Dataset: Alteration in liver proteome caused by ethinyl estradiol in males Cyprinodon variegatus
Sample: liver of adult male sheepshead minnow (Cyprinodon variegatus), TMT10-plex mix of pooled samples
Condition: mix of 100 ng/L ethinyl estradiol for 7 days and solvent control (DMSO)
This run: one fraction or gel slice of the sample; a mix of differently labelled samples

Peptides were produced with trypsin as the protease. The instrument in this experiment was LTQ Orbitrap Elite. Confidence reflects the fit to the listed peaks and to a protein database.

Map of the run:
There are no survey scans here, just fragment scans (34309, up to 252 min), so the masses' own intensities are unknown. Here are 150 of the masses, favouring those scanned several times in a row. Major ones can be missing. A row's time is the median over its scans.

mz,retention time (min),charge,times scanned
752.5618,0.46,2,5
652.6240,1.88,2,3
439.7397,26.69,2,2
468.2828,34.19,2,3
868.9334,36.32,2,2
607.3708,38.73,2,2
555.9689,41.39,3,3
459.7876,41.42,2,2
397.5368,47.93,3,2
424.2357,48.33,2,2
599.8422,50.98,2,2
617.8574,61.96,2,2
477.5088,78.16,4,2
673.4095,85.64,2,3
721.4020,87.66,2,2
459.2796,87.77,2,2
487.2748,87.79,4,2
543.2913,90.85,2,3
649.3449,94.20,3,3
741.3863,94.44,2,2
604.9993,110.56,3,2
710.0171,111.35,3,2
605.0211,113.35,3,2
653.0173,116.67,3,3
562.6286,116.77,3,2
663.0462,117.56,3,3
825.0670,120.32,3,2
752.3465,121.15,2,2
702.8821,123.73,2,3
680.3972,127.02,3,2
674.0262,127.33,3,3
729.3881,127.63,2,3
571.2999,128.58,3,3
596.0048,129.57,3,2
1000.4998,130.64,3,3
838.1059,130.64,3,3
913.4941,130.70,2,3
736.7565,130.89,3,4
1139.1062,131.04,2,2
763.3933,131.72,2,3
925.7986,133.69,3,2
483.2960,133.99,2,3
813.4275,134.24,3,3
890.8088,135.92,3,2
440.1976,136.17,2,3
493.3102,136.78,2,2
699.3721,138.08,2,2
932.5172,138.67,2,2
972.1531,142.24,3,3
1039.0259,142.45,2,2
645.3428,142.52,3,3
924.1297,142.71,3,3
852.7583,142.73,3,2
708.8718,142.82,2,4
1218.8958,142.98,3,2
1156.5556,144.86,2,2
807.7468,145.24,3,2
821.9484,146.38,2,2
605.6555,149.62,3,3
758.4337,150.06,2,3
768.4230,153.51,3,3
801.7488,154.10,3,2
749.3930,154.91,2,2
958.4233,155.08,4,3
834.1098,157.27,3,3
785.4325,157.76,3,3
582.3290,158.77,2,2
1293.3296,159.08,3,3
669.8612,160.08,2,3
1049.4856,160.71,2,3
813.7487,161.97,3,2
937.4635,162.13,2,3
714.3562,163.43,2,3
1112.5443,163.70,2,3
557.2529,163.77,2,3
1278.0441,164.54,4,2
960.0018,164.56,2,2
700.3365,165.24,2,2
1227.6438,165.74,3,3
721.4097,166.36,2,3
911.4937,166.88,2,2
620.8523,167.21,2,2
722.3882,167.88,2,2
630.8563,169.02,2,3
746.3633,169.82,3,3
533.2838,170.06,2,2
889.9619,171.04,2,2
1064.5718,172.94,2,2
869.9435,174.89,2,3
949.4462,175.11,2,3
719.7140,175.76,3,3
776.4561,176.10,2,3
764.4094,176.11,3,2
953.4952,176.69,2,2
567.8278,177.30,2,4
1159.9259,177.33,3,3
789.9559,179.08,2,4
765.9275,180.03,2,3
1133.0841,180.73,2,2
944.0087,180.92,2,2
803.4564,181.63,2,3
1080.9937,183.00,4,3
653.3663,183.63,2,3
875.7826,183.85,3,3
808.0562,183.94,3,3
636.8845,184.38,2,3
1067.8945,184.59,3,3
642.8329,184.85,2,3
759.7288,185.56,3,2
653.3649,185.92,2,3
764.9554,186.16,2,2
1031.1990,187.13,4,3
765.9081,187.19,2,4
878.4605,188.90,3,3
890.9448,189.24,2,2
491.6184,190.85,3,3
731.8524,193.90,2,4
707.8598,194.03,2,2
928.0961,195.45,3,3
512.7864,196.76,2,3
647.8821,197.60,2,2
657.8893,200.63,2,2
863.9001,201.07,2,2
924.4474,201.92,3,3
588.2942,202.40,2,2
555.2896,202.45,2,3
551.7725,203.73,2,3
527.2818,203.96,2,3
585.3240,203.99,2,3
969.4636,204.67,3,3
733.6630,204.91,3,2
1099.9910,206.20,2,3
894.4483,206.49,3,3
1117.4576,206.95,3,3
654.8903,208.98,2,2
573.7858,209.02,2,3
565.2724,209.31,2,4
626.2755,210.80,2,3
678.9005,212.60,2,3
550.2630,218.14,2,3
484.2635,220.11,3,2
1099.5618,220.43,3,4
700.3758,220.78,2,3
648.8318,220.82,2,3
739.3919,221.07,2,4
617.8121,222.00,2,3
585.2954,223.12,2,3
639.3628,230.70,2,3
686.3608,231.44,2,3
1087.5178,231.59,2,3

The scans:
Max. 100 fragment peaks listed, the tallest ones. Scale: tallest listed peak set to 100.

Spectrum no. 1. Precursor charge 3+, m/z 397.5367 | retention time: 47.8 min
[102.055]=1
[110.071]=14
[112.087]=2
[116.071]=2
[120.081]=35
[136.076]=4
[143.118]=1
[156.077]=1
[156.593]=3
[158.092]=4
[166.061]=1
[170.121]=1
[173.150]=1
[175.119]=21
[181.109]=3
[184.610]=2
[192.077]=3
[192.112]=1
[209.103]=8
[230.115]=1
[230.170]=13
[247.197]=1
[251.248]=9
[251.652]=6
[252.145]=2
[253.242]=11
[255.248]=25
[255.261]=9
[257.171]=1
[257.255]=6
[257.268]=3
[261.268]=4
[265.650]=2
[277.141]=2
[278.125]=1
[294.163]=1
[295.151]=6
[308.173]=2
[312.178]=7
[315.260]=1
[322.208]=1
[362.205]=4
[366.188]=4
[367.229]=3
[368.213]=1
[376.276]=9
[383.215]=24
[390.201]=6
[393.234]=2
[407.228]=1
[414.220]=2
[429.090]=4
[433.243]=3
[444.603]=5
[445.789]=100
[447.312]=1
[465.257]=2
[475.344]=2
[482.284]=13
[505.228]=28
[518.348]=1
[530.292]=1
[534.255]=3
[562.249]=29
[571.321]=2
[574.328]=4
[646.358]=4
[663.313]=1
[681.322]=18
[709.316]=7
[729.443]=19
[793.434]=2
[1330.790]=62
Best hit: [+229.1629]-C[+57.0215]DGFVAHR (confident)
Peak labels: immonium H = 110.071, immonium R-NH3 = 112.087, immonium F = 120.081, y2^2 = 156.593, y1-NH3 = 158.092, y1 = 175.119, y3^2 = 192.112, intact tag = 230.170, y2-NH3 = 295.151, int. VAH = 308.173, y2 = 312.178, a1 = 362.205, y3-NH3 = 366.188, y3 = 383.215, b1 = 390.201, y4-NH3 = 465.257, y4 = 482.284, b2 = 505.228, a3 = 534.255, b3 = 562.249, a4 = 681.322, b4 = 709.316

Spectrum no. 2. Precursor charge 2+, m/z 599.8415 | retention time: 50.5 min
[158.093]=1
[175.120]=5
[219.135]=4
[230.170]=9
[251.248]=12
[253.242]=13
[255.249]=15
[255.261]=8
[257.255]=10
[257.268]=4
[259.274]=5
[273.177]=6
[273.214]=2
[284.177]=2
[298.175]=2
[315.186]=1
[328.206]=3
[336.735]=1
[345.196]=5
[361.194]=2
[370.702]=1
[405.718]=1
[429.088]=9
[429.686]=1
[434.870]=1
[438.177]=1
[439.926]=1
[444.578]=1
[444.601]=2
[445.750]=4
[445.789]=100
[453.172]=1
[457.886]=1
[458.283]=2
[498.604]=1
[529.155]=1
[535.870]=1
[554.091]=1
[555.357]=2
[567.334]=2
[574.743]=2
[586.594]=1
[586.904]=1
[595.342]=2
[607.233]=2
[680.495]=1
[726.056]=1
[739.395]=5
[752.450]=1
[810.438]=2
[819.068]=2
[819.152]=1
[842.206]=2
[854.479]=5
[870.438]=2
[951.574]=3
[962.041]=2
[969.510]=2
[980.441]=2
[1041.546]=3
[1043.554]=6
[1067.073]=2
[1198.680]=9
Best hit: [+229.1629]-DLHSGALTR (probable)
Peak labels: y1-NH3 = 158.093, y1 = 175.120, intact tag = 230.170, b1 = 345.196, b5-H2O^2 = 361.194, b6^2 = 405.718, b2 = 458.283, a3 = 567.334, b3 = 595.342, b5 = 739.395, b6 = 810.438, y8 = 854.479, prec = 1198.680

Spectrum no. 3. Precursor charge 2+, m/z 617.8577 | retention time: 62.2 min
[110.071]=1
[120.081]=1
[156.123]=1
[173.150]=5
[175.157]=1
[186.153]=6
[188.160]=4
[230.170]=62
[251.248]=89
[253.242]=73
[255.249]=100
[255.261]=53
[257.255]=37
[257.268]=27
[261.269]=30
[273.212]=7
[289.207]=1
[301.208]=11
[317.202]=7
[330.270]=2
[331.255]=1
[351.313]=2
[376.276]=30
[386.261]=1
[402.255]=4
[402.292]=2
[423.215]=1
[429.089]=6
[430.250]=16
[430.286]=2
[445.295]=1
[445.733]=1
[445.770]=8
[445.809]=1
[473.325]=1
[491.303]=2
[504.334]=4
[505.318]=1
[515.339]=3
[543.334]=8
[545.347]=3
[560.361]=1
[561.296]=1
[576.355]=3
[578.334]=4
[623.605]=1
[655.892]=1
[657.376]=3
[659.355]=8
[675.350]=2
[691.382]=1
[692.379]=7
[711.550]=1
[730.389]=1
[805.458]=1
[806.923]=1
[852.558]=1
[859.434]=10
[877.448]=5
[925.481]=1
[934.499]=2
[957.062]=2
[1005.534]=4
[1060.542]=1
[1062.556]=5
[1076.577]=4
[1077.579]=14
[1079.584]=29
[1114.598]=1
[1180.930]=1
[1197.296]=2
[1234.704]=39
Best hit: [+229.1629]-AELNSDK[+229.1629] (probable)
Peak labels: intact tag = 230.170, a1 = 273.212, b1 = 301.208, y1 = 376.276, a2 = 402.255, b2 = 430.250, y2 = 491.303, a3 = 515.339, b3 = 543.334, y3 = 578.334, b4 = 657.376, y4-NH3 = 675.350, y4 = 692.379, y5 = 805.458, b6 = 859.434, y6 = 934.499, prec = 1234.704

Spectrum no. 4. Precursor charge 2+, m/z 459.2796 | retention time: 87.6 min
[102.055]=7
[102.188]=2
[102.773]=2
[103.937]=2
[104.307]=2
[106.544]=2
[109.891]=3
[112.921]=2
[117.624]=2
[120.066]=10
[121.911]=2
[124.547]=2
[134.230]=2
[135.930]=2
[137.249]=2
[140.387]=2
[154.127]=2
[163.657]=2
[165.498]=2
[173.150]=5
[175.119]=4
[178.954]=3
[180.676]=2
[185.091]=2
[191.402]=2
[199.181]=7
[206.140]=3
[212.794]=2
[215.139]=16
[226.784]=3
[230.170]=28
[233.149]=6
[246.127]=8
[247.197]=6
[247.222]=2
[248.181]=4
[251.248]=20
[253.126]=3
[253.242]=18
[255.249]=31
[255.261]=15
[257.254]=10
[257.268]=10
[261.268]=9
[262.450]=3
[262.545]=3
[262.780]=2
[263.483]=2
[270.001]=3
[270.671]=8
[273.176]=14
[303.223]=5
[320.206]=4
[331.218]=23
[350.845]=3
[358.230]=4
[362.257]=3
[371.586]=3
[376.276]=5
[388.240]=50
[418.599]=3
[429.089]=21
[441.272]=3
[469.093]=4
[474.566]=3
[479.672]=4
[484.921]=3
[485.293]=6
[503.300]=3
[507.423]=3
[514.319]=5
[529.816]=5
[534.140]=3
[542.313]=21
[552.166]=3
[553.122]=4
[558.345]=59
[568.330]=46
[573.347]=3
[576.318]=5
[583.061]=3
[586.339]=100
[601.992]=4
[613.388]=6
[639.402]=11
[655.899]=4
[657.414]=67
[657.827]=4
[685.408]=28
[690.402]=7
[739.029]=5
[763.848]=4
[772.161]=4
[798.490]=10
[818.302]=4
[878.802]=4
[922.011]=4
Best hit: [+229.1629]-TGPTVIT (probable)
Peak labels: y1-H2O = 102.055, y1 = 120.066, y2-H2O = 215.139, intact tag = 230.170, y2 = 233.149, a1 = 303.223, b1 = 331.218, b2 = 388.240, b3 = 485.293, a4 = 558.345, b4-H2O = 568.330, b4 = 586.339, a5 = 657.414, b5 = 685.408, b6 = 798.490

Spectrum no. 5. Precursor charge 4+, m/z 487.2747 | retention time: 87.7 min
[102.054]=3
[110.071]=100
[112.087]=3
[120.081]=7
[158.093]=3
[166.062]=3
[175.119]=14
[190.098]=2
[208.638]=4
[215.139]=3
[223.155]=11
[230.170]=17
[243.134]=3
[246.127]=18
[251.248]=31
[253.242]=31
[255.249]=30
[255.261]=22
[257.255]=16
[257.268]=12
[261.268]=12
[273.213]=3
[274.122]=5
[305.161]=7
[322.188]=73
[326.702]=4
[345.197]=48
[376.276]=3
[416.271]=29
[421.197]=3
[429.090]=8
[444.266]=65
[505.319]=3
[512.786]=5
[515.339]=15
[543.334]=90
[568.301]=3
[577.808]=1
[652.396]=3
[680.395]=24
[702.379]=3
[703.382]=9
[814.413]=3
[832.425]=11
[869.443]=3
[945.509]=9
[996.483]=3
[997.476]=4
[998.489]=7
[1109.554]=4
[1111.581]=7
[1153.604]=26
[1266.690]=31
Best hit: [+229.1629]-DVVHIETEK[+229.1629]DFR (confident)
Peak labels: immonium E = 102.054, immonium H = 110.071, immonium R-NH3 = 112.087, immonium F = 120.081, y1-NH3 = 158.093, y1 = 175.119, int. IE-CO = 215.139, intact tag = 230.170, int. IE = 243.134, y2-NH3 = 305.161, y2 = 322.188, b1 = 345.197, a2 = 416.271, b2 = 444.266, y6^2 = 512.786, a3 = 515.339, b3 = 543.334, y7-H2O^2 = 568.301, a4 = 652.396, b4 = 680.395, y9^2 = 702.379, int. TEK[+229.1629]D = 703.382, y7 = 1153.604, y8 = 1266.690

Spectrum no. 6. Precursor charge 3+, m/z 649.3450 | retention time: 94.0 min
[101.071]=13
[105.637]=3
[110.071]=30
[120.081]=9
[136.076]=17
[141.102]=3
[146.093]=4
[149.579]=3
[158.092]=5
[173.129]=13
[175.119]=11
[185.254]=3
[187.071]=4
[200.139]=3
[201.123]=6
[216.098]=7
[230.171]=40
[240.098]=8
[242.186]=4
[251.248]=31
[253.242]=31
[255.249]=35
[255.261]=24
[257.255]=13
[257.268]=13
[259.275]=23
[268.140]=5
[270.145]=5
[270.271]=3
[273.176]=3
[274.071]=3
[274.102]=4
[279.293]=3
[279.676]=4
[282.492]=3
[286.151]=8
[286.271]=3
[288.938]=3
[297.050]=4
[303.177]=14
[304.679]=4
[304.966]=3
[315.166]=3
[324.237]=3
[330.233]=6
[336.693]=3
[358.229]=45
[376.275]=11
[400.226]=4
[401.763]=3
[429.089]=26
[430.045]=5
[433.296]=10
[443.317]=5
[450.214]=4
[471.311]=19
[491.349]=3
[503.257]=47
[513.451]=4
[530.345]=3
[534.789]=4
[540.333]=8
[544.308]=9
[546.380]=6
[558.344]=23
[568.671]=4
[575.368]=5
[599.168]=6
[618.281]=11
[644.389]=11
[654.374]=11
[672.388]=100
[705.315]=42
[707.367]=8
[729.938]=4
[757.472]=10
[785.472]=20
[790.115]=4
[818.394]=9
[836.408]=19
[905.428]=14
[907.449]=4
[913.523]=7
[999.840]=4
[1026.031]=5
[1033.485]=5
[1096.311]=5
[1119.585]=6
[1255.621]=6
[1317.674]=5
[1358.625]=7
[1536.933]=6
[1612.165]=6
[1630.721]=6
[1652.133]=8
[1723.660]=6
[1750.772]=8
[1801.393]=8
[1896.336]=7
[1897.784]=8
Best hit: [+229.1629]-QISNLQQSISDAEQR (confident)
Peak labels: immonium Q = 101.071, y1-NH3 = 158.092, y1 = 175.119, intact tag = 230.171, int. SDA = 274.102, y2-NH3 = 286.151, y2 = 303.177, int. ISN = 315.166, a1 = 330.233, b1 = 358.229, a2 = 443.317, b2 = 471.311, y4 = 503.257, a3 = 530.345, b3-H2O = 540.333, b3 = 558.344, y5 = 618.281, a4 = 644.389, b4-H2O = 654.374, b4 = 672.388, y6 = 705.315, a5 = 757.472, b5 = 785.472, y7 = 818.394, y8 = 905.428, b6 = 913.523, y9 = 1033.485

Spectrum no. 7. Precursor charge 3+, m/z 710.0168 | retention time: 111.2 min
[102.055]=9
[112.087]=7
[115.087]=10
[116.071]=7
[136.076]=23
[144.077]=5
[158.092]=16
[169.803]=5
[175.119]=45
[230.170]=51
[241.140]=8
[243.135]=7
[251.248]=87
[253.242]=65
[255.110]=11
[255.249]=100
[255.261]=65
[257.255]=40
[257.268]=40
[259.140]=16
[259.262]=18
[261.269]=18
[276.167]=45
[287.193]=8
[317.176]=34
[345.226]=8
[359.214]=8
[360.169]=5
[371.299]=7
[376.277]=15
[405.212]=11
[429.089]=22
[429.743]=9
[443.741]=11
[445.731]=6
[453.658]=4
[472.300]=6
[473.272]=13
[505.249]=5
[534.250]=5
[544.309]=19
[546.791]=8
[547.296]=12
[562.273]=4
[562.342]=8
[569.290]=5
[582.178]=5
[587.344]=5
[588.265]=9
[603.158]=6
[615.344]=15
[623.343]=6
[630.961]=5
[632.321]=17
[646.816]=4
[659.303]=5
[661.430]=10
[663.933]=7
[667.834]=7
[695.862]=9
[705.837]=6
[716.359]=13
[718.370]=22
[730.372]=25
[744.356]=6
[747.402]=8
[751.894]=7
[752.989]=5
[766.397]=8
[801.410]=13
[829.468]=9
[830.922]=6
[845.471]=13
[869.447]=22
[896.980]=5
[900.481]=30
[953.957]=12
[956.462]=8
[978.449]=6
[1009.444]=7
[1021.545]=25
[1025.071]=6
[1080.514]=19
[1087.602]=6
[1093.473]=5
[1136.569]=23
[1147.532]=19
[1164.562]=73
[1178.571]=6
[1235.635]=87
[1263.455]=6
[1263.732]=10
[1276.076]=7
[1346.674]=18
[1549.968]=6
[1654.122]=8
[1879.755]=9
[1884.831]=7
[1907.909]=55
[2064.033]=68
Best hit: [+229.1629]-GWAADRYDVM[+15.9949]ALEETR (confident)
Peak labels: immonium E = 102.055, immonium R-NH3 = 112.087, immonium Y = 136.076, y1-NH3 = 158.092, y1 = 175.119, intact tag = 230.170, y2-NH3 = 259.140, y2 = 276.167, b1 = 287.193, y3 = 405.212, b6^2 = 443.741, b2 = 473.272, y4 = 534.250, b3 = 544.309, b4 = 615.344, b9^2 = 632.321, b10^2 = 705.837, y6 = 718.370, b5 = 730.372, y7-CH4SO = 801.410, b6-NH3 = 869.447, y8-CH4SO = 900.481, a8 = 1136.569, b8-NH3 = 1147.532, b8 = 1164.562, y10-CH4SO = 1178.571, b10-CH4SO = 1346.674

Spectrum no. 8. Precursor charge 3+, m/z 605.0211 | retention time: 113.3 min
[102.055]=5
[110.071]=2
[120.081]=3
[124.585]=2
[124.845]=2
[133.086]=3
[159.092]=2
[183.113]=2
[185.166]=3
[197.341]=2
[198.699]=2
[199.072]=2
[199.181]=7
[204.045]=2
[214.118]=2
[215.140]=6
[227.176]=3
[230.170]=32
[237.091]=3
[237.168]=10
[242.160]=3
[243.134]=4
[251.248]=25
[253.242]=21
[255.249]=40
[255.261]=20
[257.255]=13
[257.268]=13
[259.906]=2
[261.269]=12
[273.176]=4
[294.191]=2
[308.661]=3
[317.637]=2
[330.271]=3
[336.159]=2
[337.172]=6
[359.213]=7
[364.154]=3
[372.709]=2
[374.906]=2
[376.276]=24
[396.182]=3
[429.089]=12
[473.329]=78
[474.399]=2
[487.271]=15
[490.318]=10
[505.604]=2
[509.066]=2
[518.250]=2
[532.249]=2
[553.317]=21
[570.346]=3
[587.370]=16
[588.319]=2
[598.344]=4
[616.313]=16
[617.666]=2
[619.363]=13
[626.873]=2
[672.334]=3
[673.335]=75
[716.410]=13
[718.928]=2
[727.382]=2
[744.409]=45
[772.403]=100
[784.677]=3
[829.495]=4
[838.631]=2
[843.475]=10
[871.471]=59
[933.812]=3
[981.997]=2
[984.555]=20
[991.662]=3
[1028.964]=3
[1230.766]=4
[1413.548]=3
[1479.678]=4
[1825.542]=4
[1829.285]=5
Best hit: [+229.1629]-EQEGVVLLENPK[+229.1629] (confident)
Peak labels: immonium E = 102.055, int. LL-CO = 199.181, int. LE-CO = 215.140, int. LL = 227.176, intact tag = 230.170, y2^2 = 237.168, int. LE = 243.134, y3^2 = 294.191, b1 = 359.213, y1 = 376.276, y2 = 473.329, b2 = 487.271, y3-NH3 = 570.346, y3 = 587.370, a3 = 588.319, b3 = 616.313, b4 = 673.335, y4 = 716.410, a5 = 744.409, b5 = 772.403, y5 = 829.495, a6 = 843.475, b6 = 871.471, b7 = 984.555

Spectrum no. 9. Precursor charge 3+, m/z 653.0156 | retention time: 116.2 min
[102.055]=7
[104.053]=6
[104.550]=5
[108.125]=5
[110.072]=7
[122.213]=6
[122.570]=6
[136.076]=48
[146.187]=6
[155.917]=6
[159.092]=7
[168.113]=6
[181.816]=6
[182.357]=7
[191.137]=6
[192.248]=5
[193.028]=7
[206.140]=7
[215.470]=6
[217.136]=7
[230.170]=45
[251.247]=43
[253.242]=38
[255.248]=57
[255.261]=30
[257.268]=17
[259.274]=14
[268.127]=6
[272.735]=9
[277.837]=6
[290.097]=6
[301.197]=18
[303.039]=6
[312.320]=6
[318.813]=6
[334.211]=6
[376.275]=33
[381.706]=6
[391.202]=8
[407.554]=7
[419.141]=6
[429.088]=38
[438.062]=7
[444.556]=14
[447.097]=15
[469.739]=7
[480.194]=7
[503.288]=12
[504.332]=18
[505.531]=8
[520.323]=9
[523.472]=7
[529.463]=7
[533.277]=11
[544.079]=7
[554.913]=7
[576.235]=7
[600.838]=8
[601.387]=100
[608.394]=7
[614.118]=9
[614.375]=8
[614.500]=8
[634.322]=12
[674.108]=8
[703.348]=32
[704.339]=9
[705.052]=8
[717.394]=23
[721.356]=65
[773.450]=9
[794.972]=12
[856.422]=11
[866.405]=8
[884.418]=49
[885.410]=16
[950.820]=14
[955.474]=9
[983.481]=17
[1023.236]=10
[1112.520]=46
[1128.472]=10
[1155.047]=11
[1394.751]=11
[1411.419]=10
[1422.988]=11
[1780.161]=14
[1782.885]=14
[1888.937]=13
Best hit: [+229.1629]-ESSTSYVEMIPQK[+229.1629] (confident)
Peak labels: immonium E = 102.055, immonium M = 104.053, immonium Y = 136.076, intact tag = 230.170, y3^2 = 301.197, y1 = 376.275, y2 = 504.332, b3 = 533.277, y3 = 601.387, b4 = 634.322, b5-H2O = 703.348, b5 = 721.356, a6 = 856.422, b6-H2O = 866.405, b6 = 884.418, b7 = 983.481, b8 = 1112.520

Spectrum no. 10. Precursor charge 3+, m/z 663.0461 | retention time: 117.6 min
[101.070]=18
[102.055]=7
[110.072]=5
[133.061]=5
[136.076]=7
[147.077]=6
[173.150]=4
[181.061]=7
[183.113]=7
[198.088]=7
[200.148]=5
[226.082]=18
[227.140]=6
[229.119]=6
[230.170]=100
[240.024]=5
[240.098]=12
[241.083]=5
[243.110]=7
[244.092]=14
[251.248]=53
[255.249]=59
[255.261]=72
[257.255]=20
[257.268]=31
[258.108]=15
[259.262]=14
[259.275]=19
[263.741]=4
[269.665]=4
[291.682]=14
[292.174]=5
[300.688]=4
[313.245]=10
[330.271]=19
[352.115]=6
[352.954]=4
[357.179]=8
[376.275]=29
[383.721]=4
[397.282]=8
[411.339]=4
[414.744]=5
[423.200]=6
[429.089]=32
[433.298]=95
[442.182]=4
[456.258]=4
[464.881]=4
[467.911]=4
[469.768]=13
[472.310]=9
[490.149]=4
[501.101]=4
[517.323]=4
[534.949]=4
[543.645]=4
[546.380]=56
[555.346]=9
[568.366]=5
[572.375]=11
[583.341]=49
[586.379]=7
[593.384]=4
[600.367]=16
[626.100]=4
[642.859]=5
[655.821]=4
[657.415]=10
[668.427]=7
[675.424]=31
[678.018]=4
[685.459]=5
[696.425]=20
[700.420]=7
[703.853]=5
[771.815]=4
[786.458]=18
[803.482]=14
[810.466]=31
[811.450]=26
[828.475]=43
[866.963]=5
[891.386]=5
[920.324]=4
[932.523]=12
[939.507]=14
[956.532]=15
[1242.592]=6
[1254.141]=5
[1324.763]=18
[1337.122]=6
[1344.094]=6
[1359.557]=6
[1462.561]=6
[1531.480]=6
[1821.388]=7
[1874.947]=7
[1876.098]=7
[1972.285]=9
Best hit: QNK[+229.1629]LDQVEQELGK[+229.1629] (confident)
Peak labels: a1 = 101.070, immonium E = 102.055, b2-NH3 = 226.082, int. LD = 229.119, intact tag = 230.170, int. EQ-H2O = 240.098, b2 = 243.110, int. DQ = 244.092, int. EQ = 258.108, b3-H2O^2 = 291.682, b3-NH3^2 = 292.174, b3^2 = 300.688, int. LDQ = 357.179, y1 = 376.275, b5^2 = 414.744, y2 = 433.298, b6-H2O^2 = 469.768, int. NK[+229.1629] = 472.310, y3 = 546.380, a3 = 572.375, b3-NH3 = 583.341, int. K[+229.1629]LD = 586.379, b3 = 600.367, y4-H2O = 657.415, y4 = 675.424, b4-NH3 = 696.425, int. NK[+229.1629]LD = 700.420, y5-NH3 = 786.458, y5 = 803.482, b5-H2O = 810.466, b5-NH3 = 811.450, b5 = 828.475, y6 = 932.523, b6-NH3 = 939.507, b6 = 956.532

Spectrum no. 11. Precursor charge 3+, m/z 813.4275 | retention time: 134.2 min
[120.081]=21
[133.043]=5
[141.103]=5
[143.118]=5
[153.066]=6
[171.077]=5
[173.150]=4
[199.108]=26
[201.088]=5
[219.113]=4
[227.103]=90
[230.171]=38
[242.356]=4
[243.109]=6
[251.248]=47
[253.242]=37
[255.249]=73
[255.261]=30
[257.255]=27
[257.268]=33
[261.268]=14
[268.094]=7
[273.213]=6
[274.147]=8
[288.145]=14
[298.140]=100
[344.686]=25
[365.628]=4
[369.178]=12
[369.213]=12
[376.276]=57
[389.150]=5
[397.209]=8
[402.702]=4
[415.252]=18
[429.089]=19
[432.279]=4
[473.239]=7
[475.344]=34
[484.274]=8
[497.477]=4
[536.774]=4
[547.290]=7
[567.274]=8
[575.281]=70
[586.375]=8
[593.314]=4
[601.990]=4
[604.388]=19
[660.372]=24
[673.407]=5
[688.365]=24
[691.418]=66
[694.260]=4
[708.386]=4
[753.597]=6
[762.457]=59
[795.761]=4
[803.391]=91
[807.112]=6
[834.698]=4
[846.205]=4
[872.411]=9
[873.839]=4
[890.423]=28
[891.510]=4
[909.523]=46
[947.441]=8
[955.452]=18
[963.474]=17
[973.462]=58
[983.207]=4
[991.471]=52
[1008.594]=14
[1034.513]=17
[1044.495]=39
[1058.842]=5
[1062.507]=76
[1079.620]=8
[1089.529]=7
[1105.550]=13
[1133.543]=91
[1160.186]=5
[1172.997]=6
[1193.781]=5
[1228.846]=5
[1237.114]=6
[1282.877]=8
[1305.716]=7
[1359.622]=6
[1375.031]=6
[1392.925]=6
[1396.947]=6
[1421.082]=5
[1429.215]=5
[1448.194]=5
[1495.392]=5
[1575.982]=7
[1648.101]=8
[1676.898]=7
Best hit: [+229.1629]-ANC[+57.0215]IDSTAAPEAVFASEVK[+229.1629] (confident)
Peak labels: immonium F = 120.081, immonium C(cam) = 133.043, int. PE-CO = 199.108, int. EA = 201.088, int. FA = 219.113, int. PE = 227.103, intact tag = 230.171, a1 = 273.213, int. APE = 298.140, int. AAPE = 369.178, y1 = 376.276, int. C[+57.0215]ID = 389.150, int. PEAV = 397.209, b2 = 415.252, y2 = 475.344, a3 = 547.290, b3 = 575.281, y3-H2O = 586.375, y3 = 604.388, a4 = 660.372, y4-H2O = 673.407, b4 = 688.365, y4 = 691.418, y5 = 762.457, b5 = 803.391, b6-H2O = 872.411, b6 = 890.423, y6-H2O = 891.510, y6 = 909.523, a7 = 963.474, b7-H2O = 973.462, b7 = 991.471, y7 = 1008.594, a8 = 1034.513, b8-H2O = 1044.495, b8 = 1062.507, y8 = 1079.620, a9 = 1105.550, b9 = 1133.543, y10 = 1305.716

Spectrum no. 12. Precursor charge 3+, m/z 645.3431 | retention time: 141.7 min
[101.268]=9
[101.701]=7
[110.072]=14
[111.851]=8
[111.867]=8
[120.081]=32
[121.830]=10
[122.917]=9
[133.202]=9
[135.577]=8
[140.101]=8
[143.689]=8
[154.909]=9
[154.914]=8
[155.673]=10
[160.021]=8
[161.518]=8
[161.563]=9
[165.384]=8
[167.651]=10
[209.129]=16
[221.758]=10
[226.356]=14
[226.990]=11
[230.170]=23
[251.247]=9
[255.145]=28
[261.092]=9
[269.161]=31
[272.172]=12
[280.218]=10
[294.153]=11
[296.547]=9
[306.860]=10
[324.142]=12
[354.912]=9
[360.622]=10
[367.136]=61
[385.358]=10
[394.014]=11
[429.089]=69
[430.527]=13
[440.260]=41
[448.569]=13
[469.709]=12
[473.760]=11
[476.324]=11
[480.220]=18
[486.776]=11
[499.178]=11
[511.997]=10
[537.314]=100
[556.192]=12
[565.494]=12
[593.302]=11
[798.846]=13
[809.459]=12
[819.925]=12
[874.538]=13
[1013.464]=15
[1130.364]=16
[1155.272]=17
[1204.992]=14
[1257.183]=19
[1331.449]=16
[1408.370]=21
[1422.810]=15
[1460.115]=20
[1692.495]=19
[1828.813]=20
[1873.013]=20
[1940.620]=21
Best hit: DNHLLGTFDLTGIPPAPR (probable)
Peak labels: immonium H = 110.072, immonium F = 120.081, y2-NH3 = 255.145, y5^2 = 269.161, y2 = 272.172, b3 = 367.136, y4 = 440.260, b4 = 480.220, y5 = 537.314, b5 = 593.302, b9 = 1013.464

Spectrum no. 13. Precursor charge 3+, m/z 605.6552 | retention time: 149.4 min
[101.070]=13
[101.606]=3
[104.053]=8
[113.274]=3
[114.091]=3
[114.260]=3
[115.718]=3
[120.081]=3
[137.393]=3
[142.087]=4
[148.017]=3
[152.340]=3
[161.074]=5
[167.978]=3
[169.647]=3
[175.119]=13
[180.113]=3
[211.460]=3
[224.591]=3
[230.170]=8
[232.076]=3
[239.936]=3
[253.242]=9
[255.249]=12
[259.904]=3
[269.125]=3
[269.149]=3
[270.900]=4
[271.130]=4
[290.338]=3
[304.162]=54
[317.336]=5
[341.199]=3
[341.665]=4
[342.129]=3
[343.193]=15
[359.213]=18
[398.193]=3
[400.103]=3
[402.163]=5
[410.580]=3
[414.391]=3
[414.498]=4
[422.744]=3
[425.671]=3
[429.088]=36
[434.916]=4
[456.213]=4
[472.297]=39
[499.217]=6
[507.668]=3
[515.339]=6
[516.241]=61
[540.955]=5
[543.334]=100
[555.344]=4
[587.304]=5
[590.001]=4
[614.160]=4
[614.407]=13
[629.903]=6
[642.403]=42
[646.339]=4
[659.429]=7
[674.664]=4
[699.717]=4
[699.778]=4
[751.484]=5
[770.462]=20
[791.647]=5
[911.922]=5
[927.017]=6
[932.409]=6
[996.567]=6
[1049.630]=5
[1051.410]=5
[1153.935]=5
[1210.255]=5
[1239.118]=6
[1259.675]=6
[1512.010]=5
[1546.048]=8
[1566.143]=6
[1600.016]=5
Best hit: [+229.1629]-ELAVQLGMLDPDER (confident)
Peak labels: immonium Q = 101.070, immonium M = 104.053, y1 = 175.119, intact tag = 230.170, y2 = 304.162, int. PDE = 342.129, b1 = 359.213, y3-NH3 = 402.163, b2 = 472.297, y4-NH3 = 499.217, a3 = 515.339, y4 = 516.241, b3 = 543.334, a4 = 614.407, b4 = 642.403, b5 = 770.462, y8 = 932.409

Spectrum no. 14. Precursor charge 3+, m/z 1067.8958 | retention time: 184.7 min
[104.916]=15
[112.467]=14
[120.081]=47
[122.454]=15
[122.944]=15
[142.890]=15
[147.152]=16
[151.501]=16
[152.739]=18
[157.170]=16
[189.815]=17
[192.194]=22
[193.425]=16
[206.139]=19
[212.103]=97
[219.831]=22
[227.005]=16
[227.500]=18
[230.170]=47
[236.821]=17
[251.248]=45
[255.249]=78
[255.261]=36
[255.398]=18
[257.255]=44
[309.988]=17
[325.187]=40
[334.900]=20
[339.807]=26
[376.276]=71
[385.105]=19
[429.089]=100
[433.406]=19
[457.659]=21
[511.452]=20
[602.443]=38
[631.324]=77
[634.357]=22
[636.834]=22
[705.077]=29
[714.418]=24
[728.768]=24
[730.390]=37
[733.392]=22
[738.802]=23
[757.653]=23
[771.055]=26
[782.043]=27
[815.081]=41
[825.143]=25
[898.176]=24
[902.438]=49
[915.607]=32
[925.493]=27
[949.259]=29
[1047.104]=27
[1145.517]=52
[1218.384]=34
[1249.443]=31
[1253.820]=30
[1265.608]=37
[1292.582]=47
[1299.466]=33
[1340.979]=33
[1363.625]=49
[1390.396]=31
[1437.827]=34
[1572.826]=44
Best hit: [+229.1629]-DATNVGDEGGFAPNILENNEALELLK[+229.1629] (probable)
Peak labels: immonium F = 120.081, intact tag = 230.170, int. PNI = 325.187, y1 = 376.276, y3 = 602.443, b4 = 631.324, b5 = 730.390, b7 = 902.438, y6 = 915.607, b10 = 1145.517, b11 = 1292.582, b12 = 1363.625

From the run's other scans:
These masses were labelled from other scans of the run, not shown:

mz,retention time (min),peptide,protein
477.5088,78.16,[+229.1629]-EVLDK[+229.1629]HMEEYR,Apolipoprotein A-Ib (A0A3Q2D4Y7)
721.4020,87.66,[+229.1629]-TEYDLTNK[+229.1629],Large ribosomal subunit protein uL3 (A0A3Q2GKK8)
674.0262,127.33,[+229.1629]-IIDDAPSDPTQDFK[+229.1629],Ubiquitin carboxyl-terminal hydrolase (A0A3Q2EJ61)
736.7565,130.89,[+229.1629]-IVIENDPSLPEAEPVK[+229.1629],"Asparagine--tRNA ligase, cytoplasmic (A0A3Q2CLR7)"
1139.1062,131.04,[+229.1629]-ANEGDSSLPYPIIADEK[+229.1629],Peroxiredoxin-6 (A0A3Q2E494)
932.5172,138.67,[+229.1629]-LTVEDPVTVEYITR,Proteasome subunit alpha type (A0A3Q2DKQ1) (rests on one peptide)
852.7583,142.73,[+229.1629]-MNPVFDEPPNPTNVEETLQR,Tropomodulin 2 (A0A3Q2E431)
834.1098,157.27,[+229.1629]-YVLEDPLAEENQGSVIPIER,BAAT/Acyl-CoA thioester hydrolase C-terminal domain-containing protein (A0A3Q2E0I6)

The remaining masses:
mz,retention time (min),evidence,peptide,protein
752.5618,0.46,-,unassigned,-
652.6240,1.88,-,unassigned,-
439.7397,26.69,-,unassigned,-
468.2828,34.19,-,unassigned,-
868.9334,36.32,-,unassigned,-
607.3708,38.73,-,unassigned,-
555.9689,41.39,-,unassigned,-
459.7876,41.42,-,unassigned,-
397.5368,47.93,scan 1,[+229.1629]-C[+57.0215]DGFVAHR,Vitellogenin domain-containing protein (A0A3Q2C9I7)
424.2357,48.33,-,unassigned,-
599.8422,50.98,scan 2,[+229.1629]-DLHSGALTR,2-oxo-4-hydroxy-4-carboxy-5-ureidoimidazoline decarboxylase (A0A3Q2CLX0)
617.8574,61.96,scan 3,[+229.1629]-AELNSDK[+229.1629],AP complex subunit beta (A0A3Q2E595)
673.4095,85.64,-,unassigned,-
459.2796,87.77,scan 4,[+229.1629]-TGPTVIT,Phosphoglucomutase 1 (A0A3Q2CA10)
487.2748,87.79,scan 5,[+229.1629]-DVVHIETEK[+229.1629]DFR,Protein disulfide-isomerase A5 (A0A3Q2DAV5)
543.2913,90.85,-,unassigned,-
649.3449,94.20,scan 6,[+229.1629]-QISNLQQSISDAEQR,"KRT1 of Homo sapiens (or a close relative), a contaminant"
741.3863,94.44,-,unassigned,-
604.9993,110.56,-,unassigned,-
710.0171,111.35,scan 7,[+229.1629]-GWAADRYDVM[+15.9949]ALEETR,Alcohol dehydrogenase 1 (A0A3Q2D7Y6)
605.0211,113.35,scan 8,[+229.1629]-EQEGVVLLENPK[+229.1629],Isoleucine--tRNA ligase cytoplasmic ubiquitin-like domain-containing protein (A0A3Q2DHZ2)
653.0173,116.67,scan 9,[+229.1629]-ESSTSYVEMIPQK[+229.1629],Pentraxin family member (A0A3Q2FKW4)
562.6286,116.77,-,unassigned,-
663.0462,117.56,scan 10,QNK[+229.1629]LDQVEQELGK[+229.1629],"ATP synthase peripheral stalk subunit OSCP, mitochondrial (A0A3Q2D994)"
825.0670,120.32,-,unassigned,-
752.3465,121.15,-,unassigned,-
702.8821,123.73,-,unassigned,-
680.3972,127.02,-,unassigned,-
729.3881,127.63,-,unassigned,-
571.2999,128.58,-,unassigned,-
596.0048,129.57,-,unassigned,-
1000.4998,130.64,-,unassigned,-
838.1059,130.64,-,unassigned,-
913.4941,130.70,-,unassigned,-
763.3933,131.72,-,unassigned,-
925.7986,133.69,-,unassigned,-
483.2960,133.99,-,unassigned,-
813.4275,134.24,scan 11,[+229.1629]-ANC[+57.0215]IDSTAAPEAVFASEVK[+229.1629],rRNA 2'-O-methyltransferase fibrillarin (A0A3Q2D3R7)
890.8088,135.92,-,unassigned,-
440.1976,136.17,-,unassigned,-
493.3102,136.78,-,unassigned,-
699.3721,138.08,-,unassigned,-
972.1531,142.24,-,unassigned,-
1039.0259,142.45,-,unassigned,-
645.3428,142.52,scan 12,DNHLLGTFDLTGIPPAPR,Endoplasmic reticulum chaperone BIP (A0A3Q2EDD4)
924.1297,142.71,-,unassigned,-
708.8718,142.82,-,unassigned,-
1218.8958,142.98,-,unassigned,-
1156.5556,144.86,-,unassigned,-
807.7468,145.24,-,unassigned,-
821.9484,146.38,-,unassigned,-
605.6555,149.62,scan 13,[+229.1629]-ELAVQLGMLDPDER,Peroxiredoxin-6 (A0A3Q2E494)
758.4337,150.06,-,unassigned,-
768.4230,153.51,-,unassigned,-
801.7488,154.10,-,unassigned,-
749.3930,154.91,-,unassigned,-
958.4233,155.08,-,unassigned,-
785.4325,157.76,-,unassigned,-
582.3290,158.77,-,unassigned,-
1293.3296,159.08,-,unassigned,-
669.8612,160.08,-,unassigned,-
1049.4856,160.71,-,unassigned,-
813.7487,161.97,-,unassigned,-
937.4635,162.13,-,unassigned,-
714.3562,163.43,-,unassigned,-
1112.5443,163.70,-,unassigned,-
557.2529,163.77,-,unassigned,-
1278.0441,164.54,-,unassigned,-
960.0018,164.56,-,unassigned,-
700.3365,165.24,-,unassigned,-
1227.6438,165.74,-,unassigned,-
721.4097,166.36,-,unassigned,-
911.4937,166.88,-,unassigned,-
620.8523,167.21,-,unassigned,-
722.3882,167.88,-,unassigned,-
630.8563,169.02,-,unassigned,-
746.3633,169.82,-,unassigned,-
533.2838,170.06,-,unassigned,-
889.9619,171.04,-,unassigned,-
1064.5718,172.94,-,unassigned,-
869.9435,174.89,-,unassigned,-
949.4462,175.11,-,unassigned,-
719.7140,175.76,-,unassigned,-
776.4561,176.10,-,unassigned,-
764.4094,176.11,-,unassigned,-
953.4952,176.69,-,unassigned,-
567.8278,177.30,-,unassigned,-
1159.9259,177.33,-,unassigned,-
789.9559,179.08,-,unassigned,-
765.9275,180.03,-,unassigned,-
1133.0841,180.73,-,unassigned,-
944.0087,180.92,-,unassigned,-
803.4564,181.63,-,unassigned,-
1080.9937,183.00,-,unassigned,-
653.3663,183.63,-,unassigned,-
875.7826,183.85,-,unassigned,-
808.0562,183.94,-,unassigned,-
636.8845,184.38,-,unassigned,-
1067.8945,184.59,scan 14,[+229.1629]-DATNVGDEGGFAPNILENNEALELLK[+229.1629],Beta-enolase (A0A3Q2D3J9)
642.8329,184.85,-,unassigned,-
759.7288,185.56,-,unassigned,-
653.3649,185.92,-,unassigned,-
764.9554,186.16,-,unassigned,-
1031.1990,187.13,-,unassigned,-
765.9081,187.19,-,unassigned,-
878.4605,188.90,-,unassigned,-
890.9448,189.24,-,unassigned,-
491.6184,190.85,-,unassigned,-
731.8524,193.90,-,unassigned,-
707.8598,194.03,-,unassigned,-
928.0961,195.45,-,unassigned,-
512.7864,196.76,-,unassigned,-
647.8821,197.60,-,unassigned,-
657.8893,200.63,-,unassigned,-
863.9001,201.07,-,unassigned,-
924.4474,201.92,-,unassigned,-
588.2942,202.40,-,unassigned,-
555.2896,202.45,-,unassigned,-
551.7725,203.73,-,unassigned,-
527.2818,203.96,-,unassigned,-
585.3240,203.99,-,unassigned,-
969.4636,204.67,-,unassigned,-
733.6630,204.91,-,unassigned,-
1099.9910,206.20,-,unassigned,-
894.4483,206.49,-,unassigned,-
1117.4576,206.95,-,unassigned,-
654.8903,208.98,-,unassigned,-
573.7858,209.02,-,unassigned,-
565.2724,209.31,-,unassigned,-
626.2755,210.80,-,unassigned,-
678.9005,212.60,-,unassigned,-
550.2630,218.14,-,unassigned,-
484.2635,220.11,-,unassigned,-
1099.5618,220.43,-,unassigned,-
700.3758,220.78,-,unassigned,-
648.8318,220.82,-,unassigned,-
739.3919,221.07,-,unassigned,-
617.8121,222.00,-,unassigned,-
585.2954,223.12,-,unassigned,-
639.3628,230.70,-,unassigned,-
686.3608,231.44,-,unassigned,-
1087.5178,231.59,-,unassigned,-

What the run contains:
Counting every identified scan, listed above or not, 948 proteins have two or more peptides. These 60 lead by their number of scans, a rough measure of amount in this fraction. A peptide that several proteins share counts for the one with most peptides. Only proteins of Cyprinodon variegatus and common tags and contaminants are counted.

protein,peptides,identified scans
"Fatty acid-binding protein, liver-type (A0A3Q2GN34)",16,90
Pyruvate carboxylase (A0A3Q2FYH2),25,42
Fructose-bisphosphate aldolase (A0A3Q2GRH8),25,41
Betaine--homocysteine S-methyltransferase 1-like (A0A3Q2CUE2),27,39
Apolipoprotein A-Ib (A0A3Q2D4Y7),18,38
Glutamate dehydrogenase (A0A3Q2DEG7),16,36
Complement C3-like (A0A3Q2EAS2),19,28
Keratin 8 (A0A3Q2DAH1),17,28
Clathrin heavy chain (A0A3Q2D728),17,27
Ribosome binding protein 1a (A0A3Q2ECP7),22,26
Vigilin (A0A3Q2GMX5),15,26
"Keratin, type II cytoskeletal 1 (KRT1, P04264, Homo sapiens), a common contaminant",14,26
ATP synthase subunit alpha (A0A3Q2G3Z7),17,25
Protein disulfide-isomerase (A0A3Q2CL87),14,25
Glutathione S-transferase rho (A0A3Q2E7J5),11,25
Peroxiredoxin-6 (A0A3Q2E494),14,24
"Actin gamma 1 (ACTG1, A0A3Q2CCN4)",15,23
"Collagen, type I, alpha 1b (A0A3Q2E2Q0)",14,22
Myosin-9 (A0A3Q2DV74),17,21
Eukaryotic translation elongation factor 2 (A0A3Q2CGD0),15,21
UTP--glucose-1-phosphate uridylyltransferase (A0A3Q2D5E9),13,21
glutathione transferase (A0A3Q2FE54),11,20
4-hydroxyphenylpyruvate dioxygenase (A0A3Q2E635),16,19
"Alpha-1,4 glucan phosphorylase (A0A3Q2CIL7)",14,18
"Collagen, type I, alpha 1a (A0A3Q2CSU4)",12,18
"Methylmalonate-semialdehyde/malonate-semialdehyde dehydrogenase [acylating], mitochondrial (A0A3Q2EJU0)",11,18
"Keratin 18a, tandem duplicate 1 (A0A3Q2DAG1)",14,17
Alcohol dehydrogenase 1 (A0A3Q2D7Y6),14,17
Bile salt export pump (A0A3Q2GFL9),13,17
Endoplasmin (A0A3Q2FP25),12,17
Malate dehydrogenase (A0A3Q2D570),11,17
"Keratin, type I cytoskeletal 10 (KRT10, P13645, Homo sapiens), a common contaminant",12,16
Beta-enolase (A0A3Q2D3J9),12,16
Serotransferrin (A0A3Q2DRA0),11,16
"Stress-70 protein, mitochondrial (A0A3Q2G7D8)",11,16
Heat shock protein 8 (A0A3Q2C716),11,16
Uricase (A0A3Q2CAG1),9,16
PROP1-like PPR domain-containing protein (A0A3Q2E421),15,15
"Heat shock protein 90, alpha (cytosolic), class B member 1 (A0A3Q2DPU2)",10,15
Staphylococcal nuclease domain-containing protein (A0A3Q2CS05),9,15
Tubulin beta chain (A0A3Q2EK48),5,15
Aldehyde oxidase 6 (A0A3Q2DJQ9),10,14
"Alanine--glyoxylate aminotransferase 2, mitochondrial (A0A3Q2D6X2)",10,14
Protein disulfide-isomerase A4 (A0A3Q2CL01),9,14
Phosphoglucomutase 1 (A0A3Q2CA10),9,14
"Fructose-1,6-bisphosphatase 1 (A0A3Q2C6C7)",9,14
L-lactate dehydrogenase (A0A3Q2GQM8),8,14
ATP synthase subunit beta (A0A3Q2CPA7),6,14
"Keratin, type I cytoskeletal 9 (KRT9, P35527, Homo sapiens), a common contaminant",10,13
"Collagen, type I, alpha 2 (A0A3Q2FX51)",10,13
Actinin alpha 4 (A0A3Q2DD20),10,13
Ezrin b (A0A3Q2DNY9),10,13
Isocitrate dehydrogenase [NADP] (A0A3Q2C9H4),10,13
Acyl-coenzyme A oxidase (A0A3Q2D1G6),9,13
Large ribosomal subunit protein uL3 (A0A3Q2GKK8),9,13
40S ribosomal protein S6 (A0A3Q2FT16),9,13
Hexose-6-phosphate dehydrogenase (glucose 1-dehydrogenase) (A0A3Q2CHZ9),8,13
Dolichyl-diphosphooligosaccharide--protein glycosyltransferase subunit 1 (A0A3Q2GGC5),8,13
Protein disulfide-isomerase (A0A3Q2DYC6),8,13
Tyrosine 3-monooxygenase/tryptophan 5-monooxygenase activation protein beta (A0A3Q2D2A7),8,13